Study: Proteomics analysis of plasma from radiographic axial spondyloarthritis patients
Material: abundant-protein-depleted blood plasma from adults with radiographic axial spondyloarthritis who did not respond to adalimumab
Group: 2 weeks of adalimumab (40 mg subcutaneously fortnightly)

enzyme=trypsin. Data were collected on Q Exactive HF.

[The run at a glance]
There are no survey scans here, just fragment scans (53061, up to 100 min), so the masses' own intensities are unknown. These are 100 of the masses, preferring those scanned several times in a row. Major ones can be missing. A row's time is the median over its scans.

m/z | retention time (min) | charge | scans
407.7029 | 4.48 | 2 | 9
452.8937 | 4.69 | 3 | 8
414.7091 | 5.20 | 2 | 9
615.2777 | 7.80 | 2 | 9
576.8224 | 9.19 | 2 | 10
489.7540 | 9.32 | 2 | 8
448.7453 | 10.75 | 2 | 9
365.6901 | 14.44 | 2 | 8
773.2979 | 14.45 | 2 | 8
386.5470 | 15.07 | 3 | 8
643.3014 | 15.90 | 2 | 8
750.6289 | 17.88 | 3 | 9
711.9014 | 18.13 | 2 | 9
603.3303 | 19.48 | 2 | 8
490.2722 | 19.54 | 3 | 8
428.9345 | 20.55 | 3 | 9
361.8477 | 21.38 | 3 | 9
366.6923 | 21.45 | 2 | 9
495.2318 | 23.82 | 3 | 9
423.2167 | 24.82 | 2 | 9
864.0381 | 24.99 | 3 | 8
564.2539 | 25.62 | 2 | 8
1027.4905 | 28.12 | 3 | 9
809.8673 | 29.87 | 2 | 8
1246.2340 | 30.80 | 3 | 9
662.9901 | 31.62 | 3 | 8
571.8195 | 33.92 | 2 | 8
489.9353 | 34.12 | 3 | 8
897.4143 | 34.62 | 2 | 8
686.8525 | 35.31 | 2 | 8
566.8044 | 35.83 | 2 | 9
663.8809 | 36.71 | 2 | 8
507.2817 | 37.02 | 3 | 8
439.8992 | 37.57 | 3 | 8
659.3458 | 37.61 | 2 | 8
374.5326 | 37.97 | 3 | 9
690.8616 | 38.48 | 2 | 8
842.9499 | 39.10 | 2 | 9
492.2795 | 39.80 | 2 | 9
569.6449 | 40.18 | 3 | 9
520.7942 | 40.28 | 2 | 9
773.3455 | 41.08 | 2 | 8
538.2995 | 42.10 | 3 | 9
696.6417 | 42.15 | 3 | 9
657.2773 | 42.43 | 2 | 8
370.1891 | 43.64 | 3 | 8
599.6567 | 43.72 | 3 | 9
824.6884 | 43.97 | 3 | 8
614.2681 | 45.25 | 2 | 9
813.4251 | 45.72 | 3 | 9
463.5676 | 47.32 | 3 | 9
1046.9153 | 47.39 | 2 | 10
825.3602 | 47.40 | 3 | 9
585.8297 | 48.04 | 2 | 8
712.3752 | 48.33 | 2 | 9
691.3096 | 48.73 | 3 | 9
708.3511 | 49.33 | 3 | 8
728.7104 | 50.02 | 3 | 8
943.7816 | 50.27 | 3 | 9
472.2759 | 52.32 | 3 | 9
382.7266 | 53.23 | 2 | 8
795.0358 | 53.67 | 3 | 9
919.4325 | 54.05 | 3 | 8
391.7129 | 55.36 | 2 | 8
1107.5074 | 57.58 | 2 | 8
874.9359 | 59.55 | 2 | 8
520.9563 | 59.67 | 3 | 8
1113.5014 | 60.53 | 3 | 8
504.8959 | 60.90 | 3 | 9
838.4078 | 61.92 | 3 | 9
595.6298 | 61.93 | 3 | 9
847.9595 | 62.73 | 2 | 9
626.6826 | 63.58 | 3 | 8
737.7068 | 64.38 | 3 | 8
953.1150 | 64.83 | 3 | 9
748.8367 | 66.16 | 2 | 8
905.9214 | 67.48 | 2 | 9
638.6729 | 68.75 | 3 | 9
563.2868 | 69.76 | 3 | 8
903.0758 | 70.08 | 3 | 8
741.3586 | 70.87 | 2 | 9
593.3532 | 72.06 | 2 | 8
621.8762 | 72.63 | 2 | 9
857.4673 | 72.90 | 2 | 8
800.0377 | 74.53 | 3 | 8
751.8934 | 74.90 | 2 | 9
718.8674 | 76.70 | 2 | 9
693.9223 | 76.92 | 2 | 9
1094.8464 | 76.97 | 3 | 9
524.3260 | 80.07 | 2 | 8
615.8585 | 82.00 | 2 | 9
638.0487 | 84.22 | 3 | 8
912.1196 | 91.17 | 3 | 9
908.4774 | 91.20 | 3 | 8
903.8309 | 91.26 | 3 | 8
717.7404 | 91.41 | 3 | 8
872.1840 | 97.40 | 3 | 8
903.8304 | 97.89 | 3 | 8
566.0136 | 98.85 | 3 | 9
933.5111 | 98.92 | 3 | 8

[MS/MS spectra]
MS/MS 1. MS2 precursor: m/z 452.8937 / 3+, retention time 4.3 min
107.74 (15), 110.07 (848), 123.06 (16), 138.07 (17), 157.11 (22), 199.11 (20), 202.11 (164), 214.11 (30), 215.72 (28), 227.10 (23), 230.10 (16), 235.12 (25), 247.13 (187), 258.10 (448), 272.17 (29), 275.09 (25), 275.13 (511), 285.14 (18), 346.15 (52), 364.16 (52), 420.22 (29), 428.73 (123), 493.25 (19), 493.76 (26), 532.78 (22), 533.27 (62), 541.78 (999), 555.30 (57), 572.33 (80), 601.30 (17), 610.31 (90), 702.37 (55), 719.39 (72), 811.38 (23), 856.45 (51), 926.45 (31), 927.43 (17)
Matches:
- HHPEHFSGRPR [very strong, 99%]
Protein: Fibronectin (FN1, P02751)
Matched peaks: 110.07: imm. H, 138.07: b2(2+), 157.11: y1-H2O, 199.11: internal-PE-CO, 227.10: internal-PE, 235.12: internal-HP, 247.13: a2, 272.17: y2, 275.13: b2, 285.14: internal-HF, 346.15: internal-HPE-H2O, 364.16: internal-HPE, 420.22: y7-NH3(2+), 428.73: y7(2+), 493.25: y8(2+), 532.78: y9-H2O(2+), 533.27: y9-NH3(2+), 541.78: y9(2+), 555.30: y5-NH3, 572.33: y5, 601.30: y10-H2O(2+), 610.31: y10(2+), 702.37: y6-NH3, 719.39: y6, 856.45: y7

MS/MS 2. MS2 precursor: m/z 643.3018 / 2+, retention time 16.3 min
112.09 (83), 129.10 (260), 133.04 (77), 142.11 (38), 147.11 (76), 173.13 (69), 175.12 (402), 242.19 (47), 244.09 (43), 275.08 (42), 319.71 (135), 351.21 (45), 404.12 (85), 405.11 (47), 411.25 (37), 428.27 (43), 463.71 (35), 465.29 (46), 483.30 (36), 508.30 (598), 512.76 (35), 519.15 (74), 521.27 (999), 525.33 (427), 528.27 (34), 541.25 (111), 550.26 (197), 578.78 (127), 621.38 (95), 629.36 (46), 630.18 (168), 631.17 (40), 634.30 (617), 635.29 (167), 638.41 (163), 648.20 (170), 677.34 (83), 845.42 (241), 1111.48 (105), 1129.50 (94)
Matches:
- EDC[Carbamidomethyl]NELPPRR [very strong, 99%]
Protein: Complement factor H (CFH, P08603)
Matched peaks: 112.09: imm. R-NH3, 133.04: imm. C(cam), 175.12: y1, 244.09: internal-NE, 275.08: internal-C[Carbamidomethyl]N, 319.71: y5(2+), 404.12: internal-C[Carbamidomethyl]NE, 405.11: b3, 411.25: y3-NH3, 428.27: y3, 508.30: y4-NH3, 512.76: y8-NH3(2+), 519.15: b4, 521.27: y8(2+), 525.33: y4, 578.78: y9(2+), 621.38: y5-NH3, 630.18: b5-H2O, 631.17: b5-NH3, 634.30: parent-H2O(2+), 638.41: y5, 648.20: b5, 1111.48: b9

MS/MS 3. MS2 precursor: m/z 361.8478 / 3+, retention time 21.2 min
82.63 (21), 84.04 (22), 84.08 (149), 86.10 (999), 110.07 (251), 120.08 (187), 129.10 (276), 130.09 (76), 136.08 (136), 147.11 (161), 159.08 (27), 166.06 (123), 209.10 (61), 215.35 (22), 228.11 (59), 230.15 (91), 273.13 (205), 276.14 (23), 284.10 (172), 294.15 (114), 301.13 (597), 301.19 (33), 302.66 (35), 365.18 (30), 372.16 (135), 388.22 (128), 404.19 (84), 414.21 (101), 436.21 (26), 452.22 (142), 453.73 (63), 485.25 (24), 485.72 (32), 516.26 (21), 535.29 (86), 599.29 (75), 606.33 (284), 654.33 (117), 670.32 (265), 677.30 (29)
Matches:
- LYHAFSAM[Oxidation]K [very strong, 99%]
Protein: Plasma protease C1 inhibitor (SERPING1, P05155)
Matched peaks: 84.08: imm. K-NH3, 86.10: imm. L/I, 110.07: imm. H, 120.08: imm. F, 129.10: y1-H2O, 130.09: y1-NH3, 136.08: imm. Y, 147.11: y1, 159.08: internal-SA, 209.10: internal-HA, 230.15: y2-CH4SO, 273.13: internal-YH-CO, 276.14: y2-H2O, 294.15: y2, 301.13: internal-YH, 301.19: y3-CH4SO, 365.18: y3, 388.22: y4-CH4SO, 404.19: y7(2+), 414.21: b3, 452.22: y4, 453.73: y8-CH4SO(2+), 485.25: b4, 485.72: y8(2+), 535.29: y5-CH4SO, 599.29: y5, 606.33: y6-CH4SO, 670.32: y6

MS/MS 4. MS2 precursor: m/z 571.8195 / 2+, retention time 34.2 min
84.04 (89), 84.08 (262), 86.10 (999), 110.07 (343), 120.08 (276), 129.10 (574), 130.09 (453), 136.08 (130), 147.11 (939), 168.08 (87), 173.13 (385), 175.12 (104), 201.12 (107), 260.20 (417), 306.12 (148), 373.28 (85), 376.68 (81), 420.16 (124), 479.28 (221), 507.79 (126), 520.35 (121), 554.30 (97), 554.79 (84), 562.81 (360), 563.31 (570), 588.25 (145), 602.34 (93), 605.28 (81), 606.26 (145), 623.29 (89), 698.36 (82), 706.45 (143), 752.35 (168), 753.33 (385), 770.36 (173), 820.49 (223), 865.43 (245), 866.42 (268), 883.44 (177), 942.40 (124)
Matches:
- QGHNSVFLIK [very strong, 99%]
Protein: Hemopexin (HPX, P02790)
Matched peaks: 84.04: imm. Q-NH3, 84.08: imm. K-NH3, 86.10: imm. L/I, 110.07: imm. H, 120.08: imm. F, 129.10: y1-H2O, 130.09: y1-NH3, 147.11: y1, 168.08: b2-H2O, 260.20: y2, 306.12: b3-NH3, 373.28: y3, 376.68: b7-H2O(2+), 420.16: b4-NH3, 479.28: y8(2+), 507.79: y9(2+), 520.35: y4, 562.81: parent-H2O(2+), 563.31: parent-NH3(2+), 605.28: b6-H2O, 606.26: b6-NH3, 623.29: b6, 706.45: y6, 752.35: b7-H2O, 753.33: b7-NH3, 770.36: b7, 820.49: y7, 865.43: b8-H2O, 866.42: b8-NH3, 883.44: b8

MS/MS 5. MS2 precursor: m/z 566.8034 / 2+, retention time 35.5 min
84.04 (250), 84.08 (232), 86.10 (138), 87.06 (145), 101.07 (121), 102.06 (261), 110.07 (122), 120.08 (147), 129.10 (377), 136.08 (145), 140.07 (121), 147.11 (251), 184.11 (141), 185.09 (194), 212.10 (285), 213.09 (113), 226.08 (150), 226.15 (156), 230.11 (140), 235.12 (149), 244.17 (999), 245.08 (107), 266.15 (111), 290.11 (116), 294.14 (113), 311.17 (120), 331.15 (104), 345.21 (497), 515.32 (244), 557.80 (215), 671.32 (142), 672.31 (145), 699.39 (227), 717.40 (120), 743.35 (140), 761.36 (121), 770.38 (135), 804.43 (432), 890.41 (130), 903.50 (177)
Matches:
- QTVSW[Oxidation]AVTPK [strong, 90%]
Protein: Alpha-2-macroglobulin (A2M, P01023)
Matched peaks: 84.04: imm. Q-NH3, 84.08: imm. K-NH3, 101.07: a1, 129.10: y1-H2O, 147.11: y1, 212.10: b2-H2O, 213.09: b2-NH3, 226.15: y2-H2O, 230.11: b2, 244.17: y2, 290.11: internal-SW[Oxidation], 311.17: b3-H2O, 345.21: y3, 515.32: y5, 557.80: parent-H2O(2+), 671.32: b6-H2O, 672.31: b6-NH3, 699.39: y6-H2O, 717.40: y6, 770.38: b7-H2O, 804.43: y7, 903.50: y8

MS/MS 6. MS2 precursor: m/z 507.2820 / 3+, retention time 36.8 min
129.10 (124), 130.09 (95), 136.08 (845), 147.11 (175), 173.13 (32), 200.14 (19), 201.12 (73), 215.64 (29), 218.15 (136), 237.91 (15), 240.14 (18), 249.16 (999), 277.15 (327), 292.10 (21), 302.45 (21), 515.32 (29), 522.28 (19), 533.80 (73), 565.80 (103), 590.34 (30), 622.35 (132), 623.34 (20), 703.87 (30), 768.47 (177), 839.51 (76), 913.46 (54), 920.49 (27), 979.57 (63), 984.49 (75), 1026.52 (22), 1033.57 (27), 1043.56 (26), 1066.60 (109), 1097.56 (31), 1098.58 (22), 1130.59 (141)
Matches:
- IYISGM[Oxidation]APRPSLAK [very strong, 99%]
Protein: Vitronectin (VTN, P04004)
Matched peaks: 129.10: y1-H2O, 130.09: y1-NH3, 136.08: imm. Y, 147.11: y1, 200.14: y2-H2O, 201.12: y2-NH3, 218.15: y2, 249.16: a2, 277.15: b2, 292.10: internal-SGM[Oxidation], 515.32: y5, 522.28: y10(2+), 533.80: y11-CH4SO(2+), 565.80: y11(2+), 590.34: y12-CH4SO(2+), 622.35: y12(2+), 703.87: y13(2+), 768.47: y7, 839.51: y8, 979.57: y10-CH4SO, 1043.56: y10, 1066.60: y11-CH4SO, 1130.59: y11

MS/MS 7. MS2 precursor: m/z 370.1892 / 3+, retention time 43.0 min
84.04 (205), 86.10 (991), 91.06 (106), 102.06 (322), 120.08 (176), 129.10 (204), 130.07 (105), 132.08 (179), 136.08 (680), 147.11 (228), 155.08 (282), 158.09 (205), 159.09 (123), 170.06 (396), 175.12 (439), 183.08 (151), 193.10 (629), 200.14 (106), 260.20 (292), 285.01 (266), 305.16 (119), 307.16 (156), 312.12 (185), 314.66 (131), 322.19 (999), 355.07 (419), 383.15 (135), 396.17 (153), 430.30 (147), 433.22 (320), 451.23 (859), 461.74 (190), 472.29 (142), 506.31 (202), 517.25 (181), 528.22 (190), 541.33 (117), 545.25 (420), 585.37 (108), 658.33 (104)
Matches:
- WRDSLEFR [very strong, 99%]
Protein: Alpha-1-antichymotrypsin (SERPINA3, P01011)
Matched peaks: 84.04: imm. E-H2O, 86.10: imm. L/I, 102.06: imm. E, 120.08: imm. F, 158.09: y1-NH3, 159.09: imm. W, 175.12: y1, 305.16: y2-NH3, 322.19: y2, 433.22: y3-H2O, 451.23: y3, 461.74: y7(2+), 517.25: a4, 528.22: b4-NH3, 545.25: b4, 658.33: b5

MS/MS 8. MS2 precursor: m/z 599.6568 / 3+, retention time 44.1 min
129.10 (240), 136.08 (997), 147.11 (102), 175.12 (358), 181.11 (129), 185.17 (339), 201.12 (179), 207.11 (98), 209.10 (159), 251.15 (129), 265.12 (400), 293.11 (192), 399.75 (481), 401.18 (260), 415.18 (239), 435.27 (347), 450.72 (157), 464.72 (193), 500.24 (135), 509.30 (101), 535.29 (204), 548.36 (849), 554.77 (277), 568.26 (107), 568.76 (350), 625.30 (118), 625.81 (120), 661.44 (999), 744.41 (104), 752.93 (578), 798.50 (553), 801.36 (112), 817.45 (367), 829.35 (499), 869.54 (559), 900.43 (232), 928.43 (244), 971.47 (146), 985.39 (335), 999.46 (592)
Matches:
- YEGGREHVAHLLFLR [very strong, 99%]
Protein: Alpha-1-acid glycoprotein 2 (ORM2, P19652)
Matched peaks: 136.08: imm. Y, 175.12: y1, 181.11: internal-AH-CO, 209.10: internal-AH, 251.15: internal-HL, 265.12: a2, 293.11: b2, 399.75: y6(2+), 415.18: b7(2+), 435.27: y3, 464.72: b8(2+), 500.24: b9(2+), 548.36: y4, 568.76: b10(2+), 625.30: b11(2+), 625.81: b11(2+) M+1, 661.44: y5, 744.41: y13-NH3(2+), 752.93: y13(2+), 798.50: y6, 801.36: a7, 817.45: y14(2+), 829.35: b7, 869.54: y7, 900.43: a8, 928.43: b8, 971.47: a9, 999.46: b9

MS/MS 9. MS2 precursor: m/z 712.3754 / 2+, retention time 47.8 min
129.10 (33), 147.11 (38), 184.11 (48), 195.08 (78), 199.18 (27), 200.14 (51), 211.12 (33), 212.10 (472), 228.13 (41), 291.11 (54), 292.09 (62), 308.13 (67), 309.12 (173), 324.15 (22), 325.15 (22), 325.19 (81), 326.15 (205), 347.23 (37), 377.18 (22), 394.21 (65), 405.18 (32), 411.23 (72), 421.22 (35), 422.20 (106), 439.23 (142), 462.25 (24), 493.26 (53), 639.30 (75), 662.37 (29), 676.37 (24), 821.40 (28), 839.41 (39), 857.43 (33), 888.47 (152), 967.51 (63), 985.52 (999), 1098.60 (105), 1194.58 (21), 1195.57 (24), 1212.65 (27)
Matches:
- NPNLPPETVDSLK [very strong, 99%]
Protein: Apolipoprotein D (APOD, P05090)
Matched peaks: 129.10: y1-H2O, 147.11: y1, 184.11: a2, 195.08: b2-NH3, 200.14: internal-NL-CO, 212.10: b2, 228.13: internal-NL, 308.13: b3-H2O, 309.12: b3-NH3, 324.15: internal-PPE, 325.19: internal-PNL, 326.15: b3, 347.23: y3, 411.23: a4, 421.22: b4-H2O, 422.20: b4-NH3, 439.23: b4, 462.25: y4, 493.26: y9(2+), 639.30: internal-PPETVD, 662.37: y6, 888.47: y8, 967.51: y9-H2O, 985.52: y9, 1098.60: y10, 1212.65: y11

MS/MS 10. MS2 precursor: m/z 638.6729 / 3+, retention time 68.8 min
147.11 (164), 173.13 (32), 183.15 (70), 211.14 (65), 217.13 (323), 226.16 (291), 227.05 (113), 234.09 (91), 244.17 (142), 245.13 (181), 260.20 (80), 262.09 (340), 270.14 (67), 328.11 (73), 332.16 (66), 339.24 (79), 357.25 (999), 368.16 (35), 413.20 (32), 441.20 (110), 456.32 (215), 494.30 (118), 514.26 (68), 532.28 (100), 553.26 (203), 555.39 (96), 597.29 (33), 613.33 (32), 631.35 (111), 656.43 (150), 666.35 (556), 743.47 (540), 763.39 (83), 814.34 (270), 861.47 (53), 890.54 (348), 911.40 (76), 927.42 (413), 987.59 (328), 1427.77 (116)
Matches:
- TC[Carbamidomethyl]PKPDDLPFSTVVPLK [very strong, 99%]
Protein: Beta-2-glycoprotein 1 (APOH, P02749)
Matched peaks: 147.11: y1, 183.15: internal-LP-CO, 211.14: internal-LP, 217.13: internal-PF-CO, 226.16: internal-PK, 234.09: a2, 245.13: internal-PF, 260.20: y2, 262.09: b2, 328.11: internal-PDD, 332.16: internal-PFS, 339.24: y3-H2O, 357.25: y3, 441.20: internal-PDDL, 456.32: y4, 494.30: y9(2+), 532.28: internal-PFSTV, 553.26: internal-PKPDD, 555.39: y5, 631.35: internal-PFSTVV, 656.43: y6, 666.35: internal-PKPDDL, 743.47: y7, 814.34: b7, 890.54: y8, 927.42: b8, 987.59: y9, 1427.77: y13

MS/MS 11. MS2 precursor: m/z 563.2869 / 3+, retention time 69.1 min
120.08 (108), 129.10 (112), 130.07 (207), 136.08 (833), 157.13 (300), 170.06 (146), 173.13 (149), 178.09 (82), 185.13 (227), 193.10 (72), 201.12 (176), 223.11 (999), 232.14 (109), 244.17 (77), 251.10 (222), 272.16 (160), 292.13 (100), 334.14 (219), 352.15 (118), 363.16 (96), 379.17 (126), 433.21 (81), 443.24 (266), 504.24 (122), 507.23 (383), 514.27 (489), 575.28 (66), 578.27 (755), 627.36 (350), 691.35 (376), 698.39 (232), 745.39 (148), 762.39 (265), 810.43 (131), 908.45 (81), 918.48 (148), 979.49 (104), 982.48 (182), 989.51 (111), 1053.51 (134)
Matches:
- SYTVAIAGYALAQM[Oxidation]GR [very strong, 99%]
Protein: Complement C3 (C3, P01024)
Matched peaks: 136.08: imm. Y, 157.13: internal-AI-CO, 173.13: internal-TV-CO, 185.13: internal-AI, 201.12: internal-TV, 223.11: a2, 232.14: y2, 251.10: b2, 272.16: internal-TVA, 292.13: internal-AGY, 334.14: b3-H2O, 352.15: b3, 363.16: internal-AGYA, 379.17: y3, 433.21: b4-H2O, 443.24: y4-CH4SO, 504.24: b5-H2O, 507.23: y4, 514.27: y5-CH4SO, 575.28: y11-NH3(2+), 578.27: y5, 627.36: y6-CH4SO, 691.35: y6, 698.39: y7-CH4SO, 745.39: b8-H2O, 762.39: y7, 908.45: b9-H2O, 918.48: y9-CH4SO, 979.49: b10-H2O, 982.48: y9, 989.51: y10-CH4SO, 1053.51: y10

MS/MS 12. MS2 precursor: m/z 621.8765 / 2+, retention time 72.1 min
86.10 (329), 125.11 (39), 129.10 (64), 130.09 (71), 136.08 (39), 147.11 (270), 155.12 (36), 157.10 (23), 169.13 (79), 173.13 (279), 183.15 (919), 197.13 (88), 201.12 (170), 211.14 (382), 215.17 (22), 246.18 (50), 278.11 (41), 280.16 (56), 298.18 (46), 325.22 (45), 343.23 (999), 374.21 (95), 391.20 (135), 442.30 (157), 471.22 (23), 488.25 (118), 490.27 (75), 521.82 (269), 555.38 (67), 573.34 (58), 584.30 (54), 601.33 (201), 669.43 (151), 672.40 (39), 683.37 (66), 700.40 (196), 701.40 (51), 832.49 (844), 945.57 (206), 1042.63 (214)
Matches:
- LSPIYNLVPVK [very strong, 99%]
Protein: Complement component C9 (C9, P02748)
Matched peaks: 86.10: imm. L/I, 129.10: y1-H2O, 130.09: y1-NH3, 136.08: imm. Y, 147.11: y1, 169.13: internal-VP-CO, 173.13: a2, 183.15: internal-PI-CO, 197.13: internal-VP, 201.12: b2, 211.14: internal-PI, 246.18: y2, 278.11: internal-YN, 280.16: b3-H2O, 298.18: b3, 325.22: y3-H2O, 343.23: y3, 374.21: internal-PIY, 391.20: internal-IYN, 442.30: y4, 488.25: internal-PIYN, 490.27: internal-YNLV, 521.82: y9(2+), 555.38: y5, 601.33: internal-PIYNL, 669.43: y6, 700.40: internal-PIYNLV, 832.49: y7, 945.57: y8, 1042.63: y9

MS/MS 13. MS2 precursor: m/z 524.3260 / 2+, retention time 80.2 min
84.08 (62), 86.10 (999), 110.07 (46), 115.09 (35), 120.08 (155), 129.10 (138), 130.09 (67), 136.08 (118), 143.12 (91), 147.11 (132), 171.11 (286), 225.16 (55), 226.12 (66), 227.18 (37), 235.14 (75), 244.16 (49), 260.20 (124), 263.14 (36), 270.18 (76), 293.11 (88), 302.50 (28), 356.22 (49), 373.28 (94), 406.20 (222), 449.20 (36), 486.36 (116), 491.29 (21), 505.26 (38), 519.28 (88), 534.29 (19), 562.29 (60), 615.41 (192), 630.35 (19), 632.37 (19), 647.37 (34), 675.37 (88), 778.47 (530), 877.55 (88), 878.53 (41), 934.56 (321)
Matches:
- LGVYELLLK [very strong, 99%]
Protein: Inter-alpha-trypsin inhibitor heavy chain H4 (ITIH4, Q14624)
Matched peaks: 84.08: imm. K-NH3, 86.10: imm. L/I, 129.10: y1-H2O, 130.09: y1-NH3, 136.08: imm. Y, 143.12: a2, 147.11: y1, 171.11: b2, 227.18: internal-LL, 235.14: internal-VY-CO, 260.20: y2, 263.14: internal-VY, 270.18: b3, 293.11: internal-YE, 356.22: internal-ELL, 373.28: y3, 406.20: internal-YEL, 449.20: internal-GVYE, 486.36: y4, 505.26: internal-VYEL, 519.28: internal-YELL, 534.29: a5, 562.29: b5, 615.41: y5, 647.37: a6, 675.37: b6, 778.47: y6, 877.55: y7, 934.56: y8

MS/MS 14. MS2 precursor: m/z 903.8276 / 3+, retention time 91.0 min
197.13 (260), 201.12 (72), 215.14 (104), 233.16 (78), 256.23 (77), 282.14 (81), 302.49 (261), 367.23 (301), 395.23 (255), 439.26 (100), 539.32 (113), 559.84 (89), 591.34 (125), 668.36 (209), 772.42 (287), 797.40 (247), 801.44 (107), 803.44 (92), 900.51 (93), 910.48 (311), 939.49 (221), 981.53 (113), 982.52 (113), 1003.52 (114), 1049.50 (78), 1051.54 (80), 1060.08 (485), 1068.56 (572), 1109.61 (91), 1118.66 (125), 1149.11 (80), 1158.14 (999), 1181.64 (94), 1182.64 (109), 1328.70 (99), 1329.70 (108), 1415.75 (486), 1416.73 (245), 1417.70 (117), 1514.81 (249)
Matches:
- [Gln->pyro-Glu]-QGLLPVLESFKVSFLSALEEYTKK [very strong, 99%]
Protein: Apolipoprotein A-I (APOA1, P02647)
Matched peaks: 197.13: internal-PV, 201.12: internal-LS, 282.14: b3, 367.23: a4, 395.23: b4, 439.26: internal-PVLE, 539.32: y4, 591.34: b6, 668.36: y5, 797.40: y6, 900.51: b17(2+), 910.48: y7, 981.53: y8, 1003.52: y17(2+), 1051.54: y9-NH3, 1060.08: y18(2+), 1068.56: y9, 1109.61: y19(2+), 1149.11: y20-H2O(2+), 1158.14: y20(2+), 1181.64: y10, 1182.64: y10 M+1, 1328.70: y11, 1329.70: y11 M+1, 1415.75: y12, 1514.81: y13

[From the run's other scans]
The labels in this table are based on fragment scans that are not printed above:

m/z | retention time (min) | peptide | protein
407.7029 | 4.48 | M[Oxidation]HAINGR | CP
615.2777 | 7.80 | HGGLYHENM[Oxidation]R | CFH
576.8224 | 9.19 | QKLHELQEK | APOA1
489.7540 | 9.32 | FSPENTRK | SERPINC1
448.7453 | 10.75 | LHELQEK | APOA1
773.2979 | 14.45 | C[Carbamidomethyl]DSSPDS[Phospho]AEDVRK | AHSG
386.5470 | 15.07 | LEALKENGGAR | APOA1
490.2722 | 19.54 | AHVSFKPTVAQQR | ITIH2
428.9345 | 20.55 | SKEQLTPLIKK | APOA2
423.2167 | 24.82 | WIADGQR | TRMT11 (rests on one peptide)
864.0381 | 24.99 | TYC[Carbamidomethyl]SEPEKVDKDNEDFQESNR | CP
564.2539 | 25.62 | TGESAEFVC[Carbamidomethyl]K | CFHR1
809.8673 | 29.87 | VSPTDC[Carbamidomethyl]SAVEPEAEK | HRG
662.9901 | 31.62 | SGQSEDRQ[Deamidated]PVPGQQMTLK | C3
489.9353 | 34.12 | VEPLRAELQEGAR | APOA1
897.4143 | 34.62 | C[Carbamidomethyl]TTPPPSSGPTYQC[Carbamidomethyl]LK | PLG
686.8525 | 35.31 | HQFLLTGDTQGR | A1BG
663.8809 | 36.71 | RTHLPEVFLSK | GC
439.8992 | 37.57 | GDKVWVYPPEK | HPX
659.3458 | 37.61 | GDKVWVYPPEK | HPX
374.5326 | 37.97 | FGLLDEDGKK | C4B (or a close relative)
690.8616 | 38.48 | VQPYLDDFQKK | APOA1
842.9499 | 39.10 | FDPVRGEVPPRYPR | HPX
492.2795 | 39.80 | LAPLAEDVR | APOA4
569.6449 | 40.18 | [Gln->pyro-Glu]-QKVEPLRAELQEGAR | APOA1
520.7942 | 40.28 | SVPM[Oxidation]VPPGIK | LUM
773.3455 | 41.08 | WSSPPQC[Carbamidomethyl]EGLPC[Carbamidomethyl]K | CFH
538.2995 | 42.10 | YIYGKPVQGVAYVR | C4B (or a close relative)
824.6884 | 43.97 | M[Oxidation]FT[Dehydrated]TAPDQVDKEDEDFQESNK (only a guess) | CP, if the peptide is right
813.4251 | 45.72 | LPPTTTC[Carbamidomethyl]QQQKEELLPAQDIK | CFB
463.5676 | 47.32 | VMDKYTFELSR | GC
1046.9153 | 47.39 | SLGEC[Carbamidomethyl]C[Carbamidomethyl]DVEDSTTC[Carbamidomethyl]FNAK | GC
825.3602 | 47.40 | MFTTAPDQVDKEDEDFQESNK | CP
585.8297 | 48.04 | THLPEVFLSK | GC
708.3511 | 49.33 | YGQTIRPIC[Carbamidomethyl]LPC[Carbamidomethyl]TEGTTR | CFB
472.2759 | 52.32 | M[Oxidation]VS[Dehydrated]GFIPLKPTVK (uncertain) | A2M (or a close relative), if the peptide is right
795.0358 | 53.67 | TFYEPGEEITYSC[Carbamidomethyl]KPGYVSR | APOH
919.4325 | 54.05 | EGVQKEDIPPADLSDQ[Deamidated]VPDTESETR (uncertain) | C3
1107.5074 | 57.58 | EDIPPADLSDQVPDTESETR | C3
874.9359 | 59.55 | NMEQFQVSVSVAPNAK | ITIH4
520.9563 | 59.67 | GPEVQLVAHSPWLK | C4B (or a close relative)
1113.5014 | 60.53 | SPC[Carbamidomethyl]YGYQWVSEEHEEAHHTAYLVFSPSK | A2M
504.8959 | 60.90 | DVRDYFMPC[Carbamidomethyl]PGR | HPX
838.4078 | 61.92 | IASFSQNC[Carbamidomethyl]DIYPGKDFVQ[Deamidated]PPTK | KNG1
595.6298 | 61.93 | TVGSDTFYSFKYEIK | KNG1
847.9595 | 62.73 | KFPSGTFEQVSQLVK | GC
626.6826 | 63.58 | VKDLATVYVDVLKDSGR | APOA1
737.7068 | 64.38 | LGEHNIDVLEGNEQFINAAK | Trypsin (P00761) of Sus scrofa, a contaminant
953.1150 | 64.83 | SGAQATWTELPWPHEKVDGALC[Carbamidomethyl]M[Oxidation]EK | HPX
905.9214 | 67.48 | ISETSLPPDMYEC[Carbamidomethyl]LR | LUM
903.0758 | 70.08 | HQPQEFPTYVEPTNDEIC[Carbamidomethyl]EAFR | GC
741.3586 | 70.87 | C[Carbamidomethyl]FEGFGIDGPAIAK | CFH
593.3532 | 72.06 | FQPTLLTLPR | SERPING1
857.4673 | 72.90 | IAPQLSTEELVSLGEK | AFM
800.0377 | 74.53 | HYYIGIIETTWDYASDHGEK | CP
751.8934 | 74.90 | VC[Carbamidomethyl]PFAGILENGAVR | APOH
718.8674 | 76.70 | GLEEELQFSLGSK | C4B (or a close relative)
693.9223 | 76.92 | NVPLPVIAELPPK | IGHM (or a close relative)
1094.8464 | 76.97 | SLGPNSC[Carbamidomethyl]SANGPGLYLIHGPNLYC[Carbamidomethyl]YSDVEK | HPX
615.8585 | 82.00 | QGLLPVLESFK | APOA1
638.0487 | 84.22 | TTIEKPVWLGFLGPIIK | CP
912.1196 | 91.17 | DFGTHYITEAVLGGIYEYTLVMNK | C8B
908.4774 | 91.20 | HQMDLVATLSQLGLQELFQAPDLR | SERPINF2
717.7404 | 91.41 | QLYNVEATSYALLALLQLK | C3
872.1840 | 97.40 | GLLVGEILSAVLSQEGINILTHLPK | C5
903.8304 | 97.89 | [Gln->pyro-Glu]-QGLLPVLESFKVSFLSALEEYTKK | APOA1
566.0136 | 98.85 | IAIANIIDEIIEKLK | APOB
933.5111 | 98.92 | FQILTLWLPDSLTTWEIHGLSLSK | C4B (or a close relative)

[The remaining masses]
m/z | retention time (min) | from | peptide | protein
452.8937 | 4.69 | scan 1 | HHPEHFSGRPR | FN1
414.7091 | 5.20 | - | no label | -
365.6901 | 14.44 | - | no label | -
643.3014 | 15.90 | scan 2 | EDC[Carbamidomethyl]NELPPRR | CFH
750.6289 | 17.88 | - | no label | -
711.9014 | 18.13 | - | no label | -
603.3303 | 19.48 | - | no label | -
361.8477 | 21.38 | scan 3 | LYHAFSAM[Oxidation]K | SERPING1
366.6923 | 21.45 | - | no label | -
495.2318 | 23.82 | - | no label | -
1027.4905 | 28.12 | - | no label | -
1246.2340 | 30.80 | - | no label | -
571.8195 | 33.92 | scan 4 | QGHNSVFLIK | HPX
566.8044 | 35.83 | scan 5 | QTVSW[Oxidation]AVTPK | A2M
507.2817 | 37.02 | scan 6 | IYISGM[Oxidation]APRPSLAK | VTN
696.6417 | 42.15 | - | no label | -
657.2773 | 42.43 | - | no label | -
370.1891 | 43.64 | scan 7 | WRDSLEFR | SERPINA3
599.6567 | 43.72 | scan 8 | YEGGREHVAHLLFLR | ORM2
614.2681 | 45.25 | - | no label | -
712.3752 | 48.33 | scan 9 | NPNLPPETVDSLK | APOD
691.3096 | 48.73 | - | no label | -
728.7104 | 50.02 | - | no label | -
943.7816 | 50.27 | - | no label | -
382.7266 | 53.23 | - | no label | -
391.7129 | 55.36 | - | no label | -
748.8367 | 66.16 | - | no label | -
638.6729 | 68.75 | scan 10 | TC[Carbamidomethyl]PKPDDLPFSTVVPLK | APOH
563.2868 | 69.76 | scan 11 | SYTVAIAGYALAQM[Oxidation]GR | C3
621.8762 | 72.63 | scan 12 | LSPIYNLVPVK | C9
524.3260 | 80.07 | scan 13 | LGVYELLLK | ITIH4
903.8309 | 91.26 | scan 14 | [Gln->pyro-Glu]-QGLLPVLESFKVSFLSALEEYTKK | APOA1

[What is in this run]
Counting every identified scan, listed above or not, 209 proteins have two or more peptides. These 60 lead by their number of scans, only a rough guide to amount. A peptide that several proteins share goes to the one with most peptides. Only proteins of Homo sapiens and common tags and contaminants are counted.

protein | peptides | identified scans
Complement C3 (C3, P01024) | 241 | 1106
Hemopexin (HPX, P02790) | 90 | 1010
Apolipoprotein B-100 (APOB, P04114) | 316 | 996
Alpha-2-macroglobulin (A2M, P01023) | 216 | 973
Apolipoprotein A-I (APOA1, P02647) | 78 | 959
Complement C4-B (C4B, P0C0L5) | 130 | 918
Complement factor H (CFH, P08603) | 114 | 879
Ceruloplasmin (CP, P00450) | 114 | 681
Vitamin D-binding protein (GC, P02774) | 74 | 604
Inter-alpha-trypsin inhibitor heavy chain H4 (ITIH4, Q14624) | 70 | 418
Inter-alpha-trypsin inhibitor heavy chain H2 (ITIH2, P19823) | 55 | 403
Plasminogen (PLG, P00747) | 79 | 393
Complement factor B (CFB, P00751) | 66 | 368
Plasma protease C1 inhibitor (SERPING1, P05155) | 35 | 349
Inter-alpha-trypsin inhibitor heavy chain H1 (ITIH1, P19827) | 52 | 343
Alpha-1-antichymotrypsin (SERPINA3, P01011) | 37 | 334
Antithrombin-III (SERPINC1, P01008) | 47 | 324
Beta-2-glycoprotein 1 (APOH, P02749) | 47 | 324
Complement C5 (C5, P01031) | 86 | 263
Afamin (AFM, P43652) | 60 | 244
Kininogen-1 (KNG1, P01042) | 43 | 243
Prothrombin (F2, P00734) | 41 | 228
Fibronectin (FN1, P02751) | 87 | 217
Apolipoprotein A-IV (APOA4, P06727) | 48 | 210
Gelsolin (GSN, P06396) | 51 | 201
Histidine-rich glycoprotein (HRG, P04196) | 41 | 193
Alpha-1B-glycoprotein (A1BG, P04217) | 38 | 179
Transthyretin (TTR, P02766) | 21 | 170
Vitronectin (VTN, P04004) | 27 | 156
Plasma kallikrein (KLKB1, P03952) | 44 | 144
C4b-binding protein alpha chain (C4BPA, P04003) | 29 | 142
Alpha-1-acid glycoprotein 1 (ORM1, P02763) | 22 | 139
Apolipoprotein E (APOE, P02649) | 29 | 137
Complement C1r subcomponent (C1R, P00736) | 43 | 135
Complement component C7 (C7, P10643) | 45 | 132
Complement C1s subcomponent (C1S, P09871) | 38 | 128
Clusterin (CLU, P10909) | 26 | 125
Complement component C6 (C6, P13671) | 42 | 123
Complement component C8 beta chain (C8B, P07358) | 35 | 123
Complement component C9 (C9, P02748) | 34 | 122
Complement factor I (CFI, P05156) | 38 | 121
Zinc-alpha-2-glycoprotein (AZGP1, P25311) | 26 | 114
Retinol-binding protein 4 (RBP4, P02753) | 17 | 112
Alpha-2-HS-glycoprotein (AHSG, P02765) | 21 | 108
Serotransferrin (TF, P02787) | 48 | 103
Complement component C8 alpha chain (C8A, P07357) | 34 | 101
Heparin cofactor 2 (SERPIND1, P05546) | 28 | 100
Serum paraoxonase/arylesterase 1 (PON1, P27169) | 22 | 99
Inter-alpha-trypsin inhibitor heavy chain H3 (ITIH3, Q06033) | 29 | 95
Alpha-2-antiplasmin (SERPINF2, P08697) | 23 | 93
Coagulation factor XIII B chain (F13B, P05160) | 26 | 89
Protein AMBP (AMBP, P02760) | 22 | 88
Apolipoprotein A-II (APOA2, P02652) | 11 | 83
N-acetylmuramoyl-L-alanine amidase (PGLYRP2, Q96PD5) | 27 | 82
Coagulation factor XII (F12, P00748) | 21 | 80
Angiotensinogen (AGT, P01019) | 21 | 75
Trypsin (P00761, Sus scrofa), a common contaminant | 9 | 75
Thrombospondin-1 (THBS1, P07996) | 36 | 74
Complement C2 (C2, P06681) | 33 | 72
Lumican (LUM, P51884) | 16 | 72